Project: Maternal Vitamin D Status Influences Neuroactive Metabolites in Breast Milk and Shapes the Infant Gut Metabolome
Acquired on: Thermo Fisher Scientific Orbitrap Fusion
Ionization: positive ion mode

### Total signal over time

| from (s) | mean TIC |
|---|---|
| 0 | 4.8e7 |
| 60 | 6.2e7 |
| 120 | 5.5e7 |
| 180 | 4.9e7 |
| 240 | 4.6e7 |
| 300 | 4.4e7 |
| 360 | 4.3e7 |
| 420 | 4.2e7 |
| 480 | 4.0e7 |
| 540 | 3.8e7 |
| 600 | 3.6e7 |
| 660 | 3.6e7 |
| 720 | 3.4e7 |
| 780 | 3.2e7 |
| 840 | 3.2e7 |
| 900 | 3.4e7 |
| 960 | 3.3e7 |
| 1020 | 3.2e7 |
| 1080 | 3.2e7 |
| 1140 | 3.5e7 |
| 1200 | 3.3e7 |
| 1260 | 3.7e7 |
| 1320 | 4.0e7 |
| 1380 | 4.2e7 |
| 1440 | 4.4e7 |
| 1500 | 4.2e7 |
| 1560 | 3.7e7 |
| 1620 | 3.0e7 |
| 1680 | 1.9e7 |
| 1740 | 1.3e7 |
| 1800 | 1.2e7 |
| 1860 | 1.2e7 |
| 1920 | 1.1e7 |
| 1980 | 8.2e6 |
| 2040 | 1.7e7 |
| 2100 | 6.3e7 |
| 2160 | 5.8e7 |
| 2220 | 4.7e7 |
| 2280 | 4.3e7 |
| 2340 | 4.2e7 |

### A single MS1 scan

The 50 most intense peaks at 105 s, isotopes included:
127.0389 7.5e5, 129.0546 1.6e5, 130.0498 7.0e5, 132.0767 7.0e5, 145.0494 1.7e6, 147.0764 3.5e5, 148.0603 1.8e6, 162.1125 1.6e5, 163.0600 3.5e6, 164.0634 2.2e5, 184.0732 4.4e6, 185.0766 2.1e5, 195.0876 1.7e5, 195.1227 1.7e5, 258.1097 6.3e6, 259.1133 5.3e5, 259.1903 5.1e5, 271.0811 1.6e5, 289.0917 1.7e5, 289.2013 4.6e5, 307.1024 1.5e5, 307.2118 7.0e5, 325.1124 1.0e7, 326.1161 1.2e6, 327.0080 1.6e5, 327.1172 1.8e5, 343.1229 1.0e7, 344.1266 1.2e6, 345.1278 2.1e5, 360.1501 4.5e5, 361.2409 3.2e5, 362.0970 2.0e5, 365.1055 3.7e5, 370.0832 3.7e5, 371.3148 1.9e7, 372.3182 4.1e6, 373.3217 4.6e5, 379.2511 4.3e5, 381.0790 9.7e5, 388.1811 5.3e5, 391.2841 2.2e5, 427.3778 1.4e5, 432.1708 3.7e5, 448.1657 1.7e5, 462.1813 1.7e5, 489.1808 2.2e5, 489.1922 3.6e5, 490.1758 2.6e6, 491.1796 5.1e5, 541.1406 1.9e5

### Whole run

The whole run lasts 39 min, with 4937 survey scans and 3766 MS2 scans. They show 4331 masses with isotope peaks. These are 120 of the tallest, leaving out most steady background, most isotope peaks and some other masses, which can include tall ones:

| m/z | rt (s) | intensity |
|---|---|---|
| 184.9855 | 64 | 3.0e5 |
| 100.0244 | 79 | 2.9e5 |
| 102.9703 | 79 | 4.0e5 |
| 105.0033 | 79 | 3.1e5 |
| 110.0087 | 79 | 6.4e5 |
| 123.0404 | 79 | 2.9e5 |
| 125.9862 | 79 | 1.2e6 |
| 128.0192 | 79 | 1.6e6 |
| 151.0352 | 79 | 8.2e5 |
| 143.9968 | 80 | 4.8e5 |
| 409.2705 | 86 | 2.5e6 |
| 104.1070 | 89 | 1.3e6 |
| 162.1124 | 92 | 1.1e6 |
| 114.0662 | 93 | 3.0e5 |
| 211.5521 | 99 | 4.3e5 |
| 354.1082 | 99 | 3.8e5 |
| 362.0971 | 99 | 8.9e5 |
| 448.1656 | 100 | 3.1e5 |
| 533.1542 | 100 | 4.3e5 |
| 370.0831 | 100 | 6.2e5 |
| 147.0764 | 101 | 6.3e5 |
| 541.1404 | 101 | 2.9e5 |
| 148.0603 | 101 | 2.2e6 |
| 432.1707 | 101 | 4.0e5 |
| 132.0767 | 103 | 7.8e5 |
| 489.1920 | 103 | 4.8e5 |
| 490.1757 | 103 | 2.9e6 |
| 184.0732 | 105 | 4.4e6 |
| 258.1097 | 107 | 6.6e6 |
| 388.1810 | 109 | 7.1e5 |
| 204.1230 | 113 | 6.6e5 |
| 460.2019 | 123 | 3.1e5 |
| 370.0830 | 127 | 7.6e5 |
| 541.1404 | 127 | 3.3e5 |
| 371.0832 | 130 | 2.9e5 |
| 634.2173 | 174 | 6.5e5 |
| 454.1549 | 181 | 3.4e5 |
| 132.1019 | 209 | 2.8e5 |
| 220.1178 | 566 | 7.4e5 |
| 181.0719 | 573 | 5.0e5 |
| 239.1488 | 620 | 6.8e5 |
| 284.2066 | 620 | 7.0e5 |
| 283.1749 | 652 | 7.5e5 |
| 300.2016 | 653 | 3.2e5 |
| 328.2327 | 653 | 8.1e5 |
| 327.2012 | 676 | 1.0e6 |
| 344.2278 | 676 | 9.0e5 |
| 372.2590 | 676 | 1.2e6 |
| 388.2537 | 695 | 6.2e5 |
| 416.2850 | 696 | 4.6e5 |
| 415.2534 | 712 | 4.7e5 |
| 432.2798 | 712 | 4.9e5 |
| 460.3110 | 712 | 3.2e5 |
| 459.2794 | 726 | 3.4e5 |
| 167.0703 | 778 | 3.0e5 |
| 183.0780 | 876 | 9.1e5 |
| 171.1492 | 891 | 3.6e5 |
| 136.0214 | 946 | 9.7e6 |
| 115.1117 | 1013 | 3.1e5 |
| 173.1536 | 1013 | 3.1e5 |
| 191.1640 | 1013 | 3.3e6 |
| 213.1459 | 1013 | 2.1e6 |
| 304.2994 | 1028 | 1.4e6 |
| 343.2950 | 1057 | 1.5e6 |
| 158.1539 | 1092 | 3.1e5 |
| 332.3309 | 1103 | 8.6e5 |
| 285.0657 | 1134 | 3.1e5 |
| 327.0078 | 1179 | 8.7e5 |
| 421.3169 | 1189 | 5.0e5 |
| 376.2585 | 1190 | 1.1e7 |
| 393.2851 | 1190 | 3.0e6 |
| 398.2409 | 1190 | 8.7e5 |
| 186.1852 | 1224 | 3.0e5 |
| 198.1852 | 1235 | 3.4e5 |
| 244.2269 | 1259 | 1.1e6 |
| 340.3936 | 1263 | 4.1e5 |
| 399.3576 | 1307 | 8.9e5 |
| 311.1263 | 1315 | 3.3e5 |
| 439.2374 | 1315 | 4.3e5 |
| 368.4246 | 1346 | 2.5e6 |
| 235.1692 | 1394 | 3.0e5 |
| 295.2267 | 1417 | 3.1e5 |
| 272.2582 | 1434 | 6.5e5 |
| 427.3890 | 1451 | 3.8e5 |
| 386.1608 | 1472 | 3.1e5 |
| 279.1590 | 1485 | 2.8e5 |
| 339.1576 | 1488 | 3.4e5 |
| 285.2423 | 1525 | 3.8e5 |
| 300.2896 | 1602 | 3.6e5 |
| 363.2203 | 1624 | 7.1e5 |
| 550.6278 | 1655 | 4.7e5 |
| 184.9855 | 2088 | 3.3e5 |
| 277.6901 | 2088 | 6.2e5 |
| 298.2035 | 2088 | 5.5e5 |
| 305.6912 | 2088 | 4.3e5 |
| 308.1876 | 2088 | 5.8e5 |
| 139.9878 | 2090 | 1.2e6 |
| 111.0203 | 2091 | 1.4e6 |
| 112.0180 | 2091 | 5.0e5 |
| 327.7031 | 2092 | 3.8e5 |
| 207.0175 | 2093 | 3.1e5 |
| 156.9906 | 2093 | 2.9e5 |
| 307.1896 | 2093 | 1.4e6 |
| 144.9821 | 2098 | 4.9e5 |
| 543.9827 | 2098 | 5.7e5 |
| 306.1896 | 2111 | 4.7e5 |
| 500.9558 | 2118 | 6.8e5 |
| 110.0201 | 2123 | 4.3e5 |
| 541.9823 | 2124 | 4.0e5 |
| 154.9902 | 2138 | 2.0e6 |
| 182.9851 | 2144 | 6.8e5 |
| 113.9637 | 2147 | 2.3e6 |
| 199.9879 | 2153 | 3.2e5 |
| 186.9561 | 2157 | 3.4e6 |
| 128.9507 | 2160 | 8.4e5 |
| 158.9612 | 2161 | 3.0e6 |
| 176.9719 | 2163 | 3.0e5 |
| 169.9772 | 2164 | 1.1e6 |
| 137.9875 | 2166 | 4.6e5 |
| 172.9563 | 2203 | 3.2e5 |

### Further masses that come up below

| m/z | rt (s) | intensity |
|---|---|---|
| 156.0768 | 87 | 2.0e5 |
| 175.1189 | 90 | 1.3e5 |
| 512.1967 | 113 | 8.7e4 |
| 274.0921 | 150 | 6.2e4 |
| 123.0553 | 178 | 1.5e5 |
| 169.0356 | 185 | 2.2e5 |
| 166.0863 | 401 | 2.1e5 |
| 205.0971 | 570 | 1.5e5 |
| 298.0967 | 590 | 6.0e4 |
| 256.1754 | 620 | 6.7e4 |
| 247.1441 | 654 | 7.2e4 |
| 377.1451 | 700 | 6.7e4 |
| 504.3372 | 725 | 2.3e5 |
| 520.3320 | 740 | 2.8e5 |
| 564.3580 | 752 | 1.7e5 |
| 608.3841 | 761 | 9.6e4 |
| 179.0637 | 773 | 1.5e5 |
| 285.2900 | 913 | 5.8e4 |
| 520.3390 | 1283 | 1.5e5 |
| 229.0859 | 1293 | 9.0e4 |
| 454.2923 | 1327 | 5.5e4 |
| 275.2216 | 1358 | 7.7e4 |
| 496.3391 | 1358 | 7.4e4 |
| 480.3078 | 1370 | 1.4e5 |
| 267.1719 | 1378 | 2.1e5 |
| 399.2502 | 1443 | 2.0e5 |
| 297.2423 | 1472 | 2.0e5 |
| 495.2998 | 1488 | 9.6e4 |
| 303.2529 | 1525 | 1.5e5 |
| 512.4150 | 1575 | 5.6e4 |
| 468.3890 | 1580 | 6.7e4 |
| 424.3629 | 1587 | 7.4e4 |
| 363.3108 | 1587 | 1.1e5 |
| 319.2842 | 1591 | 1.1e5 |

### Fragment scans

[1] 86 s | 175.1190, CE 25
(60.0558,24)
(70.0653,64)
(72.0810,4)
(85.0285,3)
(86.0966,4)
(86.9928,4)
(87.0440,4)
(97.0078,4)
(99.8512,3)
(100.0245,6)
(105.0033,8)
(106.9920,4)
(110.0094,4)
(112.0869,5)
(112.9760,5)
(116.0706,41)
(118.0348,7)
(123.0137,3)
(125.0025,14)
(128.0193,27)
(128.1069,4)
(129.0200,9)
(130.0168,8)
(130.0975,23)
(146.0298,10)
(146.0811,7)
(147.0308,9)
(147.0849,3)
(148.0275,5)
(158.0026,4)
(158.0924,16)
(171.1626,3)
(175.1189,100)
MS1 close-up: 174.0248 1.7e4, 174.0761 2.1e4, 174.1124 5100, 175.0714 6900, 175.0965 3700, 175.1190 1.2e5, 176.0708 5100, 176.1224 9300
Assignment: Tentatively Arginine, NC(N)=NCCCC(N)C(=O)O (C6H14N4O2, [M+H]+). Confidence 0.56.
Fragment ions: 70.0653: C4H8N+ | 72.0810: C4H10N+ | 85.0285: C4H5O2+ | 86.0966: C5H12N+ | 87.0440: C4H7O2+ | 112.0869: C5H10N3+ | 116.0706: C5H10NO2+ | 130.0975: C5H12N3O+ | 158.0924: C6H12N3O2+ | 175.1189: precursor
Chance of each structure for C6H14N4O2 [M+H]+: Arginine, NC(N)=NCCCC(N)C(=O)O, p=0.56 | none of these, p=0.44

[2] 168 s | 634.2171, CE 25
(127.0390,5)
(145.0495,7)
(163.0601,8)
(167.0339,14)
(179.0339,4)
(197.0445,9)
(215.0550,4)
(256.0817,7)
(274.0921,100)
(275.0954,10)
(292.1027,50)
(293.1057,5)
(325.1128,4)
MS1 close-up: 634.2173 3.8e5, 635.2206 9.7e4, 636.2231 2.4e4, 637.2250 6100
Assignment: [M+H]+ of C23H39NO19: Glycan 3'-Sialyllactose, CC(=O)NC1C(O)CC(OC2C(O)C(CO)OC(OC3C(CO)OC(O)C(O)C3O)C2O)(C(=O)O)OC1C(O)C(O)CO, or an isomer much like it. Confidence 1.00.
Fragment ions: 127.0390: C6H7O3+ | 145.0495: C6H9O4+ | 163.0601: C6H11O5+ | 167.0339: C8H7O4+ | 179.0339: C9H7O4+ | 197.0445: C9H9O5+ | 215.0550: C9H11O6+ | 256.0817: C11H14NO6+ | 274.0921: C11H16NO7+ | 292.1027: C11H18NO8+ | 325.1128: C12H21O10+
Chance of each structure for C23H39NO19 [M+H]+: Glycan 3'-Sialyllactose, CC(=O)NC1C(O)CC(OC2C(O)C(CO)OC(OC3C(CO)OC(O)C(O)C3O)C2O)(C(=O)O)OC1C(O)C(O)CO, p=0.15 | 3'-Sialyllactose, CC(=O)NC1C(O)CC(OC2C(O)C(CO)OC(OC(C(O)CO)C(O)C(O)C=O)C2O)(C(=O)O)OC1C(O)C(O)CO, p=0.07 | Glycan 6'-Sialyllactose, CC(=O)NC1C(O)CC(OCC2OC(OC3C(CO)OC(O)C(O)C3O)C(O)C(O)C2O)(C(=O)O)OC1C(O)C(O)CO, p=0.06 | CC(=O)NC1C(O)CC(OC2C(O)C(CO)OC(OC3C(O)C(O)OC(CO)C3O)C2O)(C(=O)O)OC1C(O)C(O)CO, p=0.03 | CC(=O)NC1C(O)CC(OCC2OC(OC(C(O)CO)C(O)C(O)C=O)C(O)C(O)C2O)(C(=O)O)OC1C(O)C(O)CO, p=0.03 | none of these, p=0.66

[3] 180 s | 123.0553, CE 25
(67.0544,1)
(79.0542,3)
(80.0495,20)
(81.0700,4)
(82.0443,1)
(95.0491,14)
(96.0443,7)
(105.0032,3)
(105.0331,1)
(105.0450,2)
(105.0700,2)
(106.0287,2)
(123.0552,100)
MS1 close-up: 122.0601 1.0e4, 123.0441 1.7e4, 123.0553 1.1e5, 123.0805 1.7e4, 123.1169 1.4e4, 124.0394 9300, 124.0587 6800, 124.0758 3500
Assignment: Likely Nicotinamide, NC(=O)c1cccnc1 (C6H6N2O, [M+H]+). Confidence 0.82. Likely class: Pyridines and derivatives.
Fragment ions: 67.0544: C5H7+ | 80.0495: C5H6N+ | 96.0443: C5H6NO+ | 105.0450: C6H5N2+ | 106.0287: C6H4NO+ | 123.0552: precursor
Chance of each structure for C6H6N2O [M+H]+: Nicotinamide, NC(=O)c1cccnc1, p=0.82 | none of these, p=0.18

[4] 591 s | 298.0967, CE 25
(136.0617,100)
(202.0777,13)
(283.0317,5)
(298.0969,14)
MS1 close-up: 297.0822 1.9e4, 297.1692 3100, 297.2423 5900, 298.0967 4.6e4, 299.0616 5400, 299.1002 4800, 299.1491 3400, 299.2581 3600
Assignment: [M+H]+ of C11H15N5O3S; a weak lead is 5'-methylthioadenosine, CSCC1OC(n2cnc3c(N)ncnc32)C(O)C1O or something close to it. Confidence 0.66.
Fragment ions: 136.0617: C5H6N5+ | 298.0969: precursor
Chance of each structure for C11H15N5O3S [M+H]+: 5'-methylthioadenosine, CSCC1OC(n2cnc3c(N)ncnc32)C(O)C1O, p=0.30 | none of these, p=0.70

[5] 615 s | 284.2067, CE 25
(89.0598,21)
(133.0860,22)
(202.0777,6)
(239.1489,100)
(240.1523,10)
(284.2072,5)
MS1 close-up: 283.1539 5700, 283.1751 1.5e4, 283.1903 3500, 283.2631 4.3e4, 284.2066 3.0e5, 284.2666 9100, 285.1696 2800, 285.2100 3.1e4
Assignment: Tentatively 3,6,9,12,15-Pentaoxaheptadecan-1-ol, CCOCCOCCOCCOCCOCCO (C12H26O6, [M+NH4]+). Confidence 0.52. Likely class: Organooxygen compounds.
Fragment ions: 89.0598: C4H9O2+ | 133.0860: C6H13O3+ | 239.1489: C10H23O6+ | 284.2072: precursor
Chance of each structure for C12H26O6 [M+NH4]+: 3,6,9,12,15-Pentaoxaheptadecan-1-ol, CCOCCOCCOCCOCCOCCO, p=0.52 | none of these, p=0.48

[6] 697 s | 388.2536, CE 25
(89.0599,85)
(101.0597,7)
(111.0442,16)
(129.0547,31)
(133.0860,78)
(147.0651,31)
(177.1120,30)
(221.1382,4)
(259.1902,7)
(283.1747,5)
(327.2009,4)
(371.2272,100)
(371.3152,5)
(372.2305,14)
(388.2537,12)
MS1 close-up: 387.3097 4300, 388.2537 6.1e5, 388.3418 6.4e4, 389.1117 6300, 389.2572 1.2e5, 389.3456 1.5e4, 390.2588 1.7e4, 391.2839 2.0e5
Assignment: Likely Octaethylene glycol, OCCOCCOCCOCCOCCOCCOCCOCCO (C16H34O9, [M+NH4]+). Confidence 0.88.
Fragment ions: 89.0599: C4H9O2+ (piece *CCOCCO) | 101.0597: C5H9O2+ | 111.0442: C6H7O2+ | 129.0547: C6H9O3+ | 133.0860: C6H13O3+ (piece *CCOCCOCCO) | 147.0651: C6H11O4+ | 177.1120: C8H17O4+ (piece *CCOCCOCCOCCO) | 259.1902: C14H27O4+ | 283.1747: C12H27O7+ (piece *OCCOCCOCCOCCOCCOCCO) | 327.2009: C14H31O8+ (piece *OCCOCCOCCOCCOCCOCCOCCO) | 371.2272: C16H35O9+ | 388.2537: precursor
Chance of each structure for C16H34O9 [M+NH4]+: Octaethylene glycol, OCCOCCOCCOCCOCCOCCOCCOCCO, p=0.88 | none of these, p=0.12

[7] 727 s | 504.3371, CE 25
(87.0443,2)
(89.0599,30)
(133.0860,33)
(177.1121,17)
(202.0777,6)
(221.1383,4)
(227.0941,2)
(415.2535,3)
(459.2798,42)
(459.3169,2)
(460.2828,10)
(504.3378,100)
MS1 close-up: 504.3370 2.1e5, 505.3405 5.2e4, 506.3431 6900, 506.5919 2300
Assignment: Tentatively CCOCCOCCOCCOCCOCCOCCOCCOCCOCCOCCO (C22H46O11, [M+NH4]+). Confidence 0.61.
Fragment ions: 87.0443: C4H7O2+ | 89.0599: C4H9O2+ | 133.0860: C6H13O3+ | 177.1121: C8H17O4+ | 221.1383: C10H21O5+ | 415.2535: C18H39O10+ | 459.2798: C20H43O11+ | 504.3378: precursor
Chance of each structure for C22H46O11 [M+NH4]+: CCOCCOCCOCCOCCOCCOCCOCCOCCOCCOCCO, p=0.61 | OCCOCCOCCOCCOCCCCOCCOCCOCCOCCOCCO, p=0.03 | none of these, p=0.36

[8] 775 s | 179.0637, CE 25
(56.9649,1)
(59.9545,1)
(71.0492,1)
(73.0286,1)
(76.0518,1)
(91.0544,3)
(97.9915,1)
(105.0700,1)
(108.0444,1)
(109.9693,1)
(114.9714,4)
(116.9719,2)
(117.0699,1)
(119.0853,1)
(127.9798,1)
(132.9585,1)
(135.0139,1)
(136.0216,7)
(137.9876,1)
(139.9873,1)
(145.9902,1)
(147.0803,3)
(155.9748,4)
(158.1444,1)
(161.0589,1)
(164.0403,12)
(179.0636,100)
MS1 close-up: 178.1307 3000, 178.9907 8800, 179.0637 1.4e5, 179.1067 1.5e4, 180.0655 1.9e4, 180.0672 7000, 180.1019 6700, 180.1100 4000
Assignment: Tentatively N,N-dimethyl-1,3-benzothiazol-2-amine, CN(C)c1nc2ccccc2s1 (C9H10N2S, [M+H]+). Confidence 0.53.
Fragment ions: 91.0544: C7H7+ | 105.0700: C8H9+ | 117.0699: C9H9+ | 119.0853: C9H11+ | 136.0216: C7H6NS+ | 164.0403: C8H8N2S+• | 179.0636: precursor
Chance of each structure for C9H10N2S [M+H]+: N,N-dimethyl-1,3-benzothiazol-2-amine, CN(C)c1nc2ccccc2s1, p=0.53 | none of these, p=0.47

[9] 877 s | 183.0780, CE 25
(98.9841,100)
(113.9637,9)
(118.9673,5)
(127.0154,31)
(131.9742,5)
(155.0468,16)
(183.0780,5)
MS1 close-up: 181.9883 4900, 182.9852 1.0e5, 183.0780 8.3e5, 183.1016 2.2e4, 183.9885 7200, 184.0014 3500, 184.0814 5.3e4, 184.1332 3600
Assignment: Triethyl phosphate, CCOP(=O)(OCC)OCC; C6H15O4P, [M+H]+. No standard was run. Confidence 0.97.
Fragment ions: 98.9841: H4O4P+ | 127.0154: C2H8O4P+ | 155.0468: C4H12O4P+ | 183.0780: precursor
Chance of each structure for C6H15O4P [M+H]+: Triethyl phosphate, CCOP(=O)(OCC)OCC, p=0.97 | none of these, p=0.03

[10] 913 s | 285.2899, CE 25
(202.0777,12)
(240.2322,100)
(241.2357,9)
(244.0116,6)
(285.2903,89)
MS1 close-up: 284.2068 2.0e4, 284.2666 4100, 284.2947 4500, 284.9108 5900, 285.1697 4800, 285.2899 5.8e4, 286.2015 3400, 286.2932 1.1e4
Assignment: [M+H]+ of C17H36N2O; a weak lead is N-[3-(Dimethylamino)propyl]dodecanamide, CCCCCCCCCCCC(=O)NCCCN(C)C or something close to it. Confidence 0.51.
Fragment ions: 240.2322: C15H30NO+ | 285.2903: precursor

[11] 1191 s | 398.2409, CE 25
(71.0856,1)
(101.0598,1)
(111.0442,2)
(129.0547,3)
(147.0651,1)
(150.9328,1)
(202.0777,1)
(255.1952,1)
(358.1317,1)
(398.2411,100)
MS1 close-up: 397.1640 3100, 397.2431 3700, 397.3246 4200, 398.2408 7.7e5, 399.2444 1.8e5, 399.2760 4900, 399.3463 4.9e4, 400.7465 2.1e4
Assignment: Likely CC(C)(C)C(=O)Nc1cc(NC(=O)C(C)(C)C)cc(NC(=O)C(C)(C)C)c1 (C21H33N3O3, [M+Na]+). This ion alone may not settle the call. Confidence 0.72.
Fragment ions: 71.0856: C5H11+ | 101.0598: C5H9O2+ | 111.0442: C6H7O2+ | 129.0547: C6H9O3+ | 255.1952: C15H27O3+ | 398.2411: precursor

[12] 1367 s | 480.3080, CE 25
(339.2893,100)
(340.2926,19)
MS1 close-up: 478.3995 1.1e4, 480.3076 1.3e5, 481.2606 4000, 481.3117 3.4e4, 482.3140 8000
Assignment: Lipid: LPE 18:1 (C23H46NO7P, [M+H]+). Double-bond position and branching are not determined.
Fragment ions: 339.2893: C21H39O3+

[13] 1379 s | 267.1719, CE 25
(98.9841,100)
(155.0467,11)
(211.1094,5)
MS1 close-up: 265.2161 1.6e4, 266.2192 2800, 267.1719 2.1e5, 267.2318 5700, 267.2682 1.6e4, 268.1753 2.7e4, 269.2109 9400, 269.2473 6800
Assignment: [M+H]+ of C12H27O4P: Tributyl phosphate, CCCCOP(=O)(OCCCC)OCCCC, or an isomer much like it. Confidence 0.91.
Fragment ions: 98.9841: H4O4P+ | 155.0467: C4H12O4P+ | 211.1094: C8H20O4P+
Chance of each structure for C12H27O4P [M+H]+: Tributyl phosphate, CCCCOP(=O)(OCCCC)OCCCC, p=0.46 | none of these, p=0.54

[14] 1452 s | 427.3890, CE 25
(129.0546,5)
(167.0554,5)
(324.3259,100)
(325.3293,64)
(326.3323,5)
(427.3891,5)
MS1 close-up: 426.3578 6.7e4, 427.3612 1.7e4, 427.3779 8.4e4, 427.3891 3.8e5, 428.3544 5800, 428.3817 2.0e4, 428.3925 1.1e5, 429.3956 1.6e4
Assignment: [M+H]+ of C25H50N2O3; a weak lead is carboxymethyl-dimethyl-[3-(octadecanoylamino)propyl]azanium, CCCCCCCCCCCCCCCCCC(=O)NCCC[N+](C)(C)CC(=O)[O-] or something close to it. Confidence 0.67.
Fragment ions: 129.0546: C6H9O3+ | 324.3259: C21H42NO+ | 427.3891: precursor

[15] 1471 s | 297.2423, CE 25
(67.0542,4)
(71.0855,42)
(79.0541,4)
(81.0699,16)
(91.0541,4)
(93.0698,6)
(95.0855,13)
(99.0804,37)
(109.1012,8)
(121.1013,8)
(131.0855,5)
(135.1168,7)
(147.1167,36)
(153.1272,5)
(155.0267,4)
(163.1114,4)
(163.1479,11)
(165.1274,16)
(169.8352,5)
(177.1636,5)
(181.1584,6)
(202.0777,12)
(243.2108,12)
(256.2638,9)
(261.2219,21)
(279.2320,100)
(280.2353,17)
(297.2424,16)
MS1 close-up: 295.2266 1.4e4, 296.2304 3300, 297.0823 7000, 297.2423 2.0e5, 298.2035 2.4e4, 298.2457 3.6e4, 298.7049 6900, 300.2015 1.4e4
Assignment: A weak lead: FA 18:2;O, C18H32O3, [M+H]+. Confidence 0.66.
Fragment ions: 67.0542: C5H7+ | 71.0855: C5H11+ | 79.0541: C6H7+ | 81.0699: C6H9+ | 91.0541: C7H7+ | 93.0698: C7H9+ | 95.0855: C7H11+ | 99.0804: C6H11O+ | 109.1012: C8H13+ | 121.1013: C9H13+ | 131.0855: C10H11+ | 135.1168: C10H15+ | 147.1167: C11H15+ | 153.1272: C10H17O+ | 163.1114: C11H15O+ | 163.1479: C12H19+ | 165.1274: C11H17O+ | 177.1636: C13H21+ | 181.1584: C12H21O+ | 243.2108: C18H27+ | 261.2219: C18H29O+ | 279.2320: C18H31O2+ | 297.2424: precursor

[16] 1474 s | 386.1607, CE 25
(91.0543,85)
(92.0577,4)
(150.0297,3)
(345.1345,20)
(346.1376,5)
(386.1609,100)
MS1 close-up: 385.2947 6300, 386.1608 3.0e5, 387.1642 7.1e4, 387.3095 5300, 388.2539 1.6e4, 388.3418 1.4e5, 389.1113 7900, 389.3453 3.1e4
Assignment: Likely N#CCCN(Cc1ccccc1)c1ccc(N=Nc2ccc([N+](=O)[O-])cc2)cc1 (C22H19N5O2, [M+H]+). Confidence 0.79.
Fragment ions: 91.0543: C7H7+ benzyl/tropylium | 150.0297: C6H4N3O2+ (piece *N=Nc1ccc([N+](=O)[O-])cc1) | 345.1345: C20H17N4O2+ | 386.1609: precursor
Chance of each structure for C22H19N5O2 [M+H]+: N#CCCN(Cc1ccccc1)c1ccc(N=Nc2ccc([N+](=O)[O-])cc2)cc1, p=0.79 | none of these, p=0.21

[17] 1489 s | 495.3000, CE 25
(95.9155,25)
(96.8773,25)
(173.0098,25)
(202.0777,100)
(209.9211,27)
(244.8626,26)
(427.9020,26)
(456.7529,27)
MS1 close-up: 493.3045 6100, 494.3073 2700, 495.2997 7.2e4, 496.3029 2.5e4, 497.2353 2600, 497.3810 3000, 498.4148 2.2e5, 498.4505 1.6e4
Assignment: Tentatively Cc1ccc(-c2ccc3c(c2)C=C(C(=O)Nc2ccc(C[N+](C)(C)C4CCOCC4)cc2)CCC3)cc1 (C33H39N2O2, [M]+). Much of the strong signal is not assigned to this ion.

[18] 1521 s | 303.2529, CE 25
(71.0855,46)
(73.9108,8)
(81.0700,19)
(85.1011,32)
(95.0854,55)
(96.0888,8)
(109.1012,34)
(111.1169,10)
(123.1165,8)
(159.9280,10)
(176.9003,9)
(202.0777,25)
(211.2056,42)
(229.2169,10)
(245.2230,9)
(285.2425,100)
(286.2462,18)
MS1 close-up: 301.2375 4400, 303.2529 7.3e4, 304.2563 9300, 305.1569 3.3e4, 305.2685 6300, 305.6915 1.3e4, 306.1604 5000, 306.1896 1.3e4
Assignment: Level 3: C17H34O4 | [M+H]+ | MG 14:0 or isomer.
Fragment ions: 71.0855: C5H11+ | 81.0700: C6H9+ | 85.1011: C6H13+ | 95.0854: C7H11+ | 109.1012: C8H13+ | 111.1169: C8H15+ | 123.1165: C9H15+ | 211.2056: C14H27O+ | 229.2169: C14H29O2+ | 285.2425: C17H33O3+

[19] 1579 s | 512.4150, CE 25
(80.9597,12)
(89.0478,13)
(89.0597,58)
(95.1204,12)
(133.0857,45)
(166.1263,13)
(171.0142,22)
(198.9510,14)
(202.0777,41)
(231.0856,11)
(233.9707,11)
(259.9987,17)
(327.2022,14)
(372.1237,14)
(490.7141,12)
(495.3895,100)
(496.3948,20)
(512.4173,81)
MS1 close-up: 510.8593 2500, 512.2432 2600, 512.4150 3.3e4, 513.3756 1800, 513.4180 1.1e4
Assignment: [M+NH4]+ of C26H54O8; a weak lead is Dodecylheptaglycol, CCCCCCCCCCCCOCCOCCOCCOCCOCCOCCOCCO or something close to it. A better scan would help confirm this. Confidence 0.63.
Fragment ions: 89.0597: C4H9O2+ | 133.0857: C6H13O3+ | 327.2022: C14H31O8+ | 495.3895: C26H55O8+ | 512.4173: precursor

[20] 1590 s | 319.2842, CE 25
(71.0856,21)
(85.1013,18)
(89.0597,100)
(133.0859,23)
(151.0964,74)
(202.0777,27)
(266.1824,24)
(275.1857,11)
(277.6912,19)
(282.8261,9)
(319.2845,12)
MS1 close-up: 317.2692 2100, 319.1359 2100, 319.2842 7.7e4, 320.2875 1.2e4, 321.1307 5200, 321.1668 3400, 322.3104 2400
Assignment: [M+H]+ of C18H38O4; a weak lead is Triethylene Glycol Monododecyl Ether, CCCCCCCCCCCCOCCOCCOCCO or something close to it. Confidence 0.53.
Fragment ions: 71.0856: C5H11+ | 85.1013: C6H13+ | 151.0964: C6H15O4+ | 319.2845: precursor

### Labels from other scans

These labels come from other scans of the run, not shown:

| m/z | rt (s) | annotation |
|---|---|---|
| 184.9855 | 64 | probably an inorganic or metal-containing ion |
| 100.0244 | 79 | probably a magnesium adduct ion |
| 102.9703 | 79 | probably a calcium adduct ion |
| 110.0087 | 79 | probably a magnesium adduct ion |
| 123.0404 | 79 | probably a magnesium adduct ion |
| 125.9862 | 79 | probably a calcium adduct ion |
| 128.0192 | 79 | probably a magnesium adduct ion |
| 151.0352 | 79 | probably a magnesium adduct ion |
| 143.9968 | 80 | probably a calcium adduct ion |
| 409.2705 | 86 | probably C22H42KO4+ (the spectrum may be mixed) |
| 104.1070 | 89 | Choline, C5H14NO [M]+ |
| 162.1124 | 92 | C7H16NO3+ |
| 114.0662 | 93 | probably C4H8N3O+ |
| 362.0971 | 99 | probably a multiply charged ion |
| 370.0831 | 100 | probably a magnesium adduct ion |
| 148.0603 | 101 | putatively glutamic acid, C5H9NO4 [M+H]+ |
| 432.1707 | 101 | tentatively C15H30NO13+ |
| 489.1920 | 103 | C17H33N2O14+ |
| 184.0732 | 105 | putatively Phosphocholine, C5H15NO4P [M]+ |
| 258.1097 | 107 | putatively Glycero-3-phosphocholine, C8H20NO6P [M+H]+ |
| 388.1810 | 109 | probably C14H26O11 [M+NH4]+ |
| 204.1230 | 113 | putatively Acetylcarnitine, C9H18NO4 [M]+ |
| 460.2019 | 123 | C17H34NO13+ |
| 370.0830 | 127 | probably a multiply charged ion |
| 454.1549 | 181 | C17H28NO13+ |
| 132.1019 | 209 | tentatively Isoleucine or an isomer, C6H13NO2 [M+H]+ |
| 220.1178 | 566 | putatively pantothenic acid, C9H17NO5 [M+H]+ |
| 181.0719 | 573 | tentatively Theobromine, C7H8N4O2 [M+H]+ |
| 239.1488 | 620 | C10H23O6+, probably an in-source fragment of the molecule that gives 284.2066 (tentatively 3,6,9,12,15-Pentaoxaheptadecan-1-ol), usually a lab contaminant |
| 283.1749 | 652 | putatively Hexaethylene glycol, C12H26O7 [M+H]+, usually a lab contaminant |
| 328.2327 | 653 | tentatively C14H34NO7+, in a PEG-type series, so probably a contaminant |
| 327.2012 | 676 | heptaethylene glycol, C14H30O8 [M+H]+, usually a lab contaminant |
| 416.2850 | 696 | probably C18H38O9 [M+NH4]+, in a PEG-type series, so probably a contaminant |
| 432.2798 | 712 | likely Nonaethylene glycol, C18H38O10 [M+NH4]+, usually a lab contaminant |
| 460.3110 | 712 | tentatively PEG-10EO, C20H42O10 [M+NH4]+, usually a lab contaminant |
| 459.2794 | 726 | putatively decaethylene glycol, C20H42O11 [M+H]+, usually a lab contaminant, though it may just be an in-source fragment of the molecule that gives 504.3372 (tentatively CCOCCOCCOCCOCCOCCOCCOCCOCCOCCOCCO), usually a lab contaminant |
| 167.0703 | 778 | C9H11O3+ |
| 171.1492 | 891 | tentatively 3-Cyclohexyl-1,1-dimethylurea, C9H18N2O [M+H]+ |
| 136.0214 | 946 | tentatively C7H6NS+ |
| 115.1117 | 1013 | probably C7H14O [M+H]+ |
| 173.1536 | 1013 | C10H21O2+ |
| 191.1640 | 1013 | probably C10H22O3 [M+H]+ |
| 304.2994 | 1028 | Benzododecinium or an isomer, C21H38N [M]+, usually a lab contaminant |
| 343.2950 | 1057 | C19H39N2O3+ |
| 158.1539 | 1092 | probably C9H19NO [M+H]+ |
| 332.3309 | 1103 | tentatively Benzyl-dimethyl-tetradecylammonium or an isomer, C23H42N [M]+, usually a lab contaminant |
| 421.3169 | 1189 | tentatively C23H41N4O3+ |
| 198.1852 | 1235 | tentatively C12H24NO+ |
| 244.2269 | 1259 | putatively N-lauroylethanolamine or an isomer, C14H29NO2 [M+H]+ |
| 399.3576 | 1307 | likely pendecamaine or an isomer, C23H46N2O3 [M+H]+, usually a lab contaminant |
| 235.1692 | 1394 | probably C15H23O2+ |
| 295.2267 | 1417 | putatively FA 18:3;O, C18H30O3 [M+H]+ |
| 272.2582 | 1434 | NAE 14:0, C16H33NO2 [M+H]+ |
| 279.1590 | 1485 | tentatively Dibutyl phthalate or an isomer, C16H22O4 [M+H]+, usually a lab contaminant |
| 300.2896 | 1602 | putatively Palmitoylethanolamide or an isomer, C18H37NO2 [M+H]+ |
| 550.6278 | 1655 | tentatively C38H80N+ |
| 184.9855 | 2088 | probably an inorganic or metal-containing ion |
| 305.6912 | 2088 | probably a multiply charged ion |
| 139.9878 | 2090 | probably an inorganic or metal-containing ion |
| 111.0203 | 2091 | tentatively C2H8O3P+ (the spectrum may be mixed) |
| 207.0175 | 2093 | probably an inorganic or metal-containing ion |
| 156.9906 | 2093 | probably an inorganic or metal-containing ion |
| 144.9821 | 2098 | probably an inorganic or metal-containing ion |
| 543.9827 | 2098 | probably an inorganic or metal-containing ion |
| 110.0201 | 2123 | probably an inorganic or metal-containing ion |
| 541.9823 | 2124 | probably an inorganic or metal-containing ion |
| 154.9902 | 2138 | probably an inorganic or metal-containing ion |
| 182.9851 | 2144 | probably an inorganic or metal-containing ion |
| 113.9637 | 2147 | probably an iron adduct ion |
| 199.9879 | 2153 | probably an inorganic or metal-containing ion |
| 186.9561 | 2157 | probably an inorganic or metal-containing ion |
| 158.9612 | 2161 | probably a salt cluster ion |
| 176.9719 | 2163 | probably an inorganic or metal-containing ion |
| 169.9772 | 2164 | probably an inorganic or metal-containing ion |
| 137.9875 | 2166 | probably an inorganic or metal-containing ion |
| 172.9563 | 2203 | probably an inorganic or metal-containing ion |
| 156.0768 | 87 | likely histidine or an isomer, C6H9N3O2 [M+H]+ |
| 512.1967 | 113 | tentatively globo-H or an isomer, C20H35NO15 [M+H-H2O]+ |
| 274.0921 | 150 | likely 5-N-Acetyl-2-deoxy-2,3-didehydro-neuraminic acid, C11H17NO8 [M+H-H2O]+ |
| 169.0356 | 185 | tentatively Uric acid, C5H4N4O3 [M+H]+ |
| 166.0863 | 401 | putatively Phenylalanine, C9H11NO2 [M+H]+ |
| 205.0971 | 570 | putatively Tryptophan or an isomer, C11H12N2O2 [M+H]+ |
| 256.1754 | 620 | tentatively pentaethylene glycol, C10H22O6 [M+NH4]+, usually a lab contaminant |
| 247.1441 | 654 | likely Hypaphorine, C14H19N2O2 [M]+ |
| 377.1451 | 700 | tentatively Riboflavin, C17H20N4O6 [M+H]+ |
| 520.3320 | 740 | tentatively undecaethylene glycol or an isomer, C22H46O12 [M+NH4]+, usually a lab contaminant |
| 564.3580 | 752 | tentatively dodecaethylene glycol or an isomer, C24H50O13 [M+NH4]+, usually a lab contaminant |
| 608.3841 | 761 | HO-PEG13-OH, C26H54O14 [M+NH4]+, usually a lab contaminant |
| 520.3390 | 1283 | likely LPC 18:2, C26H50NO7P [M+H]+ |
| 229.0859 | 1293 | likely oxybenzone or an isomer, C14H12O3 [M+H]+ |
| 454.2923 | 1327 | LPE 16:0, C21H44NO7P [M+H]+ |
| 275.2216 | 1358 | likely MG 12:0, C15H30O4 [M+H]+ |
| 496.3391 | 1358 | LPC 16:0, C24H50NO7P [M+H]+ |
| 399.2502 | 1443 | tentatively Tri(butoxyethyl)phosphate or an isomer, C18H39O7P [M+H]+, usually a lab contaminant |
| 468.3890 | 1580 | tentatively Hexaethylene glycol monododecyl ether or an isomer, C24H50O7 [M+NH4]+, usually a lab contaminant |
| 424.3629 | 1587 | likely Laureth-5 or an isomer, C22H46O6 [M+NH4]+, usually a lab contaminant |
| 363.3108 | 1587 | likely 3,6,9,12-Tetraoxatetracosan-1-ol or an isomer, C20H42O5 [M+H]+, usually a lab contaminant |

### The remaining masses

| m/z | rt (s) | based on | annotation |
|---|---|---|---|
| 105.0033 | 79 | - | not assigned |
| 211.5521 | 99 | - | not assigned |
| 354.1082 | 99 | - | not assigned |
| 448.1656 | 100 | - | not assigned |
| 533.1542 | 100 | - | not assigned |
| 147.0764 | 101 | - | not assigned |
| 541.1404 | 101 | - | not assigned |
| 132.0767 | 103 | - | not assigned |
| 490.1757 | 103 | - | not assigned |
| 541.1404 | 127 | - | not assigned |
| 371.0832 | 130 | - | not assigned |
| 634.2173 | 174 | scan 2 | Glycan 3'-Sialyllactose or an isomer, C23H39NO19 [M+H]+ |
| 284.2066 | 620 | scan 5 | tentatively 3,6,9,12,15-Pentaoxaheptadecan-1-ol, C12H26O6 [M+NH4]+, usually a lab contaminant |
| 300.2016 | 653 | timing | probably [M+NH4]+ of the molecule that gives 283.1749 (putatively Hexaethylene glycol), usually a lab contaminant |
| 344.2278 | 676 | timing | probably [M+NH4]+ of the molecule that gives 327.2012 (heptaethylene glycol), usually a lab contaminant |
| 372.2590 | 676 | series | likely an ethoxylated polymer, one of a series with steps of C2H4O |
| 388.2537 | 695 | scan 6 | likely Octaethylene glycol, C16H34O9 [M+NH4]+, usually a lab contaminant |
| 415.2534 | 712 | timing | probably [M+H]+ of the molecule that gives 432.2798 (likely Nonaethylene glycol), usually a lab contaminant |
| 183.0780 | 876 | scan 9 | Triethyl phosphate, C6H15O4P [M+H]+, usually a lab contaminant |
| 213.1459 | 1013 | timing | probably [M+Na]+ of the molecule that gives 191.1640 (C10H22O3) |
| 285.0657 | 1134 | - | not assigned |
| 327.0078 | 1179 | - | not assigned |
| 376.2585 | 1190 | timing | probably [M+H]+ of the molecule that gives 398.2409 (C21H33N3O3), usually a lab contaminant |
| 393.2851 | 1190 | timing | probably [M+NH4]+ of the molecule that gives 398.2409 (C21H33N3O3), usually a lab contaminant |
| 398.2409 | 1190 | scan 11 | likely CC(C)(C)C(=O)Nc1cc(NC(=O)C(C)(C)C)cc(NC(=O)C(C)(C)C)c1, C21H33N3O3 [M+Na]+, usually a lab contaminant |
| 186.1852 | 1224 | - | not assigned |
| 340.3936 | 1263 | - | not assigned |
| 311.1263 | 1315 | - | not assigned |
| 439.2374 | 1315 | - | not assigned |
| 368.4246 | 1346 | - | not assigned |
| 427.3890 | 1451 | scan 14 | tentatively carboxymethyl-dimethyl-[3-(octadecanoylamino)propyl]azanium or an isomer, C25H50N2O3 [M+H]+, usually a lab contaminant |
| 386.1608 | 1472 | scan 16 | likely N#CCCN(Cc1ccccc1)c1ccc(N=Nc2ccc([N+](=O)[O-])cc2)cc1, C22H19N5O2 [M+H]+, usually a lab contaminant |
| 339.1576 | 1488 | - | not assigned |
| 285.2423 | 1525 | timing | probably [M+H-H2O]+ of the molecule that gives 303.2529 (tentatively MG 14:0 or an isomer) |
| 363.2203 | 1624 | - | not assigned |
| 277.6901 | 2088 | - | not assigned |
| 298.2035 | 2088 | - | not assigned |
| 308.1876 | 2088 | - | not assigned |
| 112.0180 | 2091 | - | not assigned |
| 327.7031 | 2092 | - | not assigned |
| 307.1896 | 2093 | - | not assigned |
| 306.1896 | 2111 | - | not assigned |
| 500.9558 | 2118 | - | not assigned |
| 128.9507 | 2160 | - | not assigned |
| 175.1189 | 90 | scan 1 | tentatively Arginine, C6H14N4O2 [M+H]+ |
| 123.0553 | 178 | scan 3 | likely Nicotinamide, C6H6N2O [M+H]+ |
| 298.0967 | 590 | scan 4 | tentatively 5'-methylthioadenosine or an isomer, C11H15N5O3S [M+H]+ |
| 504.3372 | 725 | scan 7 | tentatively CCOCCOCCOCCOCCOCCOCCOCCOCCOCCOCCO, C22H46O11 [M+NH4]+, usually a lab contaminant |
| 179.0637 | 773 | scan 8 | tentatively N,N-dimethyl-1,3-benzothiazol-2-amine, C9H10N2S [M+H]+, usually a lab contaminant |
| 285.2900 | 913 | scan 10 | tentatively N-[3-(Dimethylamino)propyl]dodecanamide or an isomer, C17H36N2O [M+H]+, usually a lab contaminant |
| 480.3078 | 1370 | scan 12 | LPE 18:1, C23H46NO7P [M+H]+ |
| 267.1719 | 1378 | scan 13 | Tributyl phosphate or an isomer, C12H27O4P [M+H]+, usually a lab contaminant |
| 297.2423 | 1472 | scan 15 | tentatively FA 18:2;O, C18H32O3 [M+H]+ |
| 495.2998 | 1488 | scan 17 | tentatively Cc1ccc(-c2ccc3c(c2)C=C(C(=O)Nc2ccc(C[N+](C)(C)C4CCOCC4)cc2)CCC3)cc1, C33H39N2O2 [M]+ (the spectrum may be mixed) |
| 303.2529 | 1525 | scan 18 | tentatively MG 14:0 or an isomer, C17H34O4 [M+H]+ |
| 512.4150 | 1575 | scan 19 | tentatively Dodecylheptaglycol or an isomer, C26H54O8 [M+NH4]+, usually a lab contaminant |
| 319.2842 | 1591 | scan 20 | tentatively Triethylene Glycol Monododecyl Ether or an isomer, C18H38O4 [M+H]+, usually a lab contaminant |

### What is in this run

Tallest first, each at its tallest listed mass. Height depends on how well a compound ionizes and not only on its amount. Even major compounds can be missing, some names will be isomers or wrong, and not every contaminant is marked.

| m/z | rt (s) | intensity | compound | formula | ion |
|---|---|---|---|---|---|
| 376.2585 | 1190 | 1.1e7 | likely CC(C)(C)C(=O)Nc1cc(NC(=O)C(C)(C)C)cc(NC(=O)C(C)(C)C)c1, usually a lab contaminant | C21H33N3O3 | probably [M+H]+ |
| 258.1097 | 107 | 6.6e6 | putatively Glycero-3-phosphocholine | C8H20NO6P | [M+H]+ |
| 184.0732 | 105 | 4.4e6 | putatively Phosphocholine | C5H15NO4P | [M]+ |
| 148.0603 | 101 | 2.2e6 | putatively glutamic acid | C5H9NO4 | [M+H]+ |
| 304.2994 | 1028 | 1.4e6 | Benzododecinium or an isomer, usually a lab contaminant | C21H38N | [M]+ |
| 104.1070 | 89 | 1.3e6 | Choline | C5H14NO | [M]+ |
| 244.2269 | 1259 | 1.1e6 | putatively N-lauroylethanolamine or an isomer | C14H29NO2 | [M+H]+ |
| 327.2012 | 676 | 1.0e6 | heptaethylene glycol, usually a lab contaminant | C14H30O8 | [M+H]+ |
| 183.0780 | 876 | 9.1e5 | Triethyl phosphate, usually a lab contaminant | C6H15O4P | [M+H]+ |
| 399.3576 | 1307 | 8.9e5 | likely pendecamaine or an isomer, usually a lab contaminant | C23H46N2O3 | [M+H]+ |
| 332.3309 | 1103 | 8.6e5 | tentatively Benzyl-dimethyl-tetradecylammonium or an isomer, usually a lab contaminant | C23H42N | [M]+ |
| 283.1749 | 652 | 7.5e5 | putatively Hexaethylene glycol, usually a lab contaminant | C12H26O7 | [M+H]+ |
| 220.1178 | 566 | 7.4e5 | putatively pantothenic acid | C9H17NO5 | [M+H]+ |
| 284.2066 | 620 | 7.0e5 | tentatively 3,6,9,12,15-Pentaoxaheptadecan-1-ol, usually a lab contaminant | C12H26O6 | [M+NH4]+ |
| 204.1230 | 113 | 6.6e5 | putatively Acetylcarnitine | C9H18NO4 | [M]+ |
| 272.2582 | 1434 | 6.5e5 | NAE 14:0 | C16H33NO2 | [M+H]+ |
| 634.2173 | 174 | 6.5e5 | Glycan 3'-Sialyllactose or an isomer | C23H39NO19 | [M+H]+ |
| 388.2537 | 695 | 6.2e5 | likely Octaethylene glycol, usually a lab contaminant | C16H34O9 | [M+NH4]+ |
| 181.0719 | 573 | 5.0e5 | tentatively Theobromine | C7H8N4O2 | [M+H]+ |
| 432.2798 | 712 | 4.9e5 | likely Nonaethylene glycol, usually a lab contaminant | C18H38O10 | [M+NH4]+ |
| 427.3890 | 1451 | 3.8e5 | tentatively carboxymethyl-dimethyl-[3-(octadecanoylamino)propyl]azanium or an isomer, usually a lab contaminant | C25H50N2O3 | [M+H]+ |
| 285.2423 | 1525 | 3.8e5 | tentatively MG 14:0 or an isomer | C17H34O4 | probably [M+H-H2O]+ |
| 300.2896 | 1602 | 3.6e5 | putatively Palmitoylethanolamide or an isomer | C18H37NO2 | [M+H]+ |
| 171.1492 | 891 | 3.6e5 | tentatively 3-Cyclohexyl-1,1-dimethylurea | C9H18N2O | [M+H]+ |
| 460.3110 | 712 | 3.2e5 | tentatively PEG-10EO, usually a lab contaminant | C20H42O10 | [M+NH4]+ |
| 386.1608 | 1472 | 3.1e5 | likely N#CCCN(Cc1ccccc1)c1ccc(N=Nc2ccc([N+](=O)[O-])cc2)cc1, usually a lab contaminant | C22H19N5O2 | [M+H]+ |
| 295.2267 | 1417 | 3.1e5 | putatively FA 18:3;O | C18H30O3 | [M+H]+ |
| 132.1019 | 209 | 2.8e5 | tentatively Isoleucine or an isomer | C6H13NO2 | [M+H]+ |
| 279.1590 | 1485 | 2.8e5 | tentatively Dibutyl phthalate or an isomer, usually a lab contaminant | C16H22O4 | [M+H]+ |
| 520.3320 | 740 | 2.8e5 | tentatively undecaethylene glycol or an isomer, usually a lab contaminant | C22H46O12 | [M+NH4]+ |
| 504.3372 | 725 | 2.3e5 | tentatively CCOCCOCCOCCOCCOCCOCCOCCOCCOCCOCCO, usually a lab contaminant | C22H46O11 | [M+NH4]+ |
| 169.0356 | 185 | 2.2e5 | tentatively Uric acid | C5H4N4O3 | [M+H]+ |
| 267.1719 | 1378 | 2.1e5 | Tributyl phosphate or an isomer, usually a lab contaminant | C12H27O4P | [M+H]+ |
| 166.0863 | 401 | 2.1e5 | putatively Phenylalanine | C9H11NO2 | [M+H]+ |
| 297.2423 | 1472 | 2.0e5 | tentatively FA 18:2;O | C18H32O3 | [M+H]+ |
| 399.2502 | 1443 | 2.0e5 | tentatively Tri(butoxyethyl)phosphate or an isomer, usually a lab contaminant | C18H39O7P | [M+H]+ |
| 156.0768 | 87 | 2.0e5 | likely histidine or an isomer | C6H9N3O2 | [M+H]+ |
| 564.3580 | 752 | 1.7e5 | tentatively dodecaethylene glycol or an isomer, usually a lab contaminant | C24H50O13 | [M+NH4]+ |
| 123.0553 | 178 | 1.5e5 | likely Nicotinamide | C6H6N2O | [M+H]+ |
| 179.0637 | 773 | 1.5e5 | tentatively N,N-dimethyl-1,3-benzothiazol-2-amine, usually a lab contaminant | C9H10N2S | [M+H]+ |
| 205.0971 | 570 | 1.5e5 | putatively Tryptophan or an isomer | C11H12N2O2 | [M+H]+ |
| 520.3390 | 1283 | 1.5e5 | likely LPC 18:2 | C26H50NO7P | [M+H]+ |
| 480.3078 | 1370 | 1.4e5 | LPE 18:1 | C23H46NO7P | [M+H]+ |
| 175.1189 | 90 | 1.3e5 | tentatively Arginine | C6H14N4O2 | [M+H]+ |
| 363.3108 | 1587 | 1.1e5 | likely 3,6,9,12-Tetraoxatetracosan-1-ol or an isomer, usually a lab contaminant | C20H42O5 | [M+H]+ |
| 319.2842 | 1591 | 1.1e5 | tentatively Triethylene Glycol Monododecyl Ether or an isomer, usually a lab contaminant | C18H38O4 | [M+H]+ |
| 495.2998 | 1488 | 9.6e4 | tentatively Cc1ccc(-c2ccc3c(c2)C=C(C(=O)Nc2ccc(C[N+](C)(C)C4CCOCC4)cc2)CCC3)cc1 (the spectrum may be mixed) | C33H39N2O2 | [M]+ |
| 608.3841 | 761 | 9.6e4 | HO-PEG13-OH, usually a lab contaminant | C26H54O14 | [M+NH4]+ |
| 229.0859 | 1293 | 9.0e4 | likely oxybenzone or an isomer | C14H12O3 | [M+H]+ |
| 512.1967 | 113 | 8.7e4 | tentatively globo-H or an isomer | C20H35NO15 | [M+H-H2O]+ |
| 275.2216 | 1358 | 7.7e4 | likely MG 12:0 | C15H30O4 | [M+H]+ |
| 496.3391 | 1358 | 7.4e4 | LPC 16:0 | C24H50NO7P | [M+H]+ |
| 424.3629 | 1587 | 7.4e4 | likely Laureth-5 or an isomer, usually a lab contaminant | C22H46O6 | [M+NH4]+ |
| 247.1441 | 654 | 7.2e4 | likely Hypaphorine | C14H19N2O2 | [M]+ |
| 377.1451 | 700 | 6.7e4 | tentatively Riboflavin | C17H20N4O6 | [M+H]+ |
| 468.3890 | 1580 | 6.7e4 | tentatively Hexaethylene glycol monododecyl ether or an isomer, usually a lab contaminant | C24H50O7 | [M+NH4]+ |
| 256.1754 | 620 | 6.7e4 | tentatively pentaethylene glycol, usually a lab contaminant | C10H22O6 | [M+NH4]+ |
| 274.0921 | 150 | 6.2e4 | likely 5-N-Acetyl-2-deoxy-2,3-didehydro-neuraminic acid | C11H17NO8 | [M+H-H2O]+ |
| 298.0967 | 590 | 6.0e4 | tentatively 5'-methylthioadenosine or an isomer | C11H15N5O3S | [M+H]+ |
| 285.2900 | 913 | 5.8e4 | tentatively N-[3-(Dimethylamino)propyl]dodecanamide or an isomer, usually a lab contaminant | C17H36N2O | [M+H]+ |
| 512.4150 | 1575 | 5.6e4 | tentatively Dodecylheptaglycol or an isomer, usually a lab contaminant | C26H54O8 | [M+NH4]+ |
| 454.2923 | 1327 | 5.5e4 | LPE 16:0 | C21H44NO7P | [M+H]+ |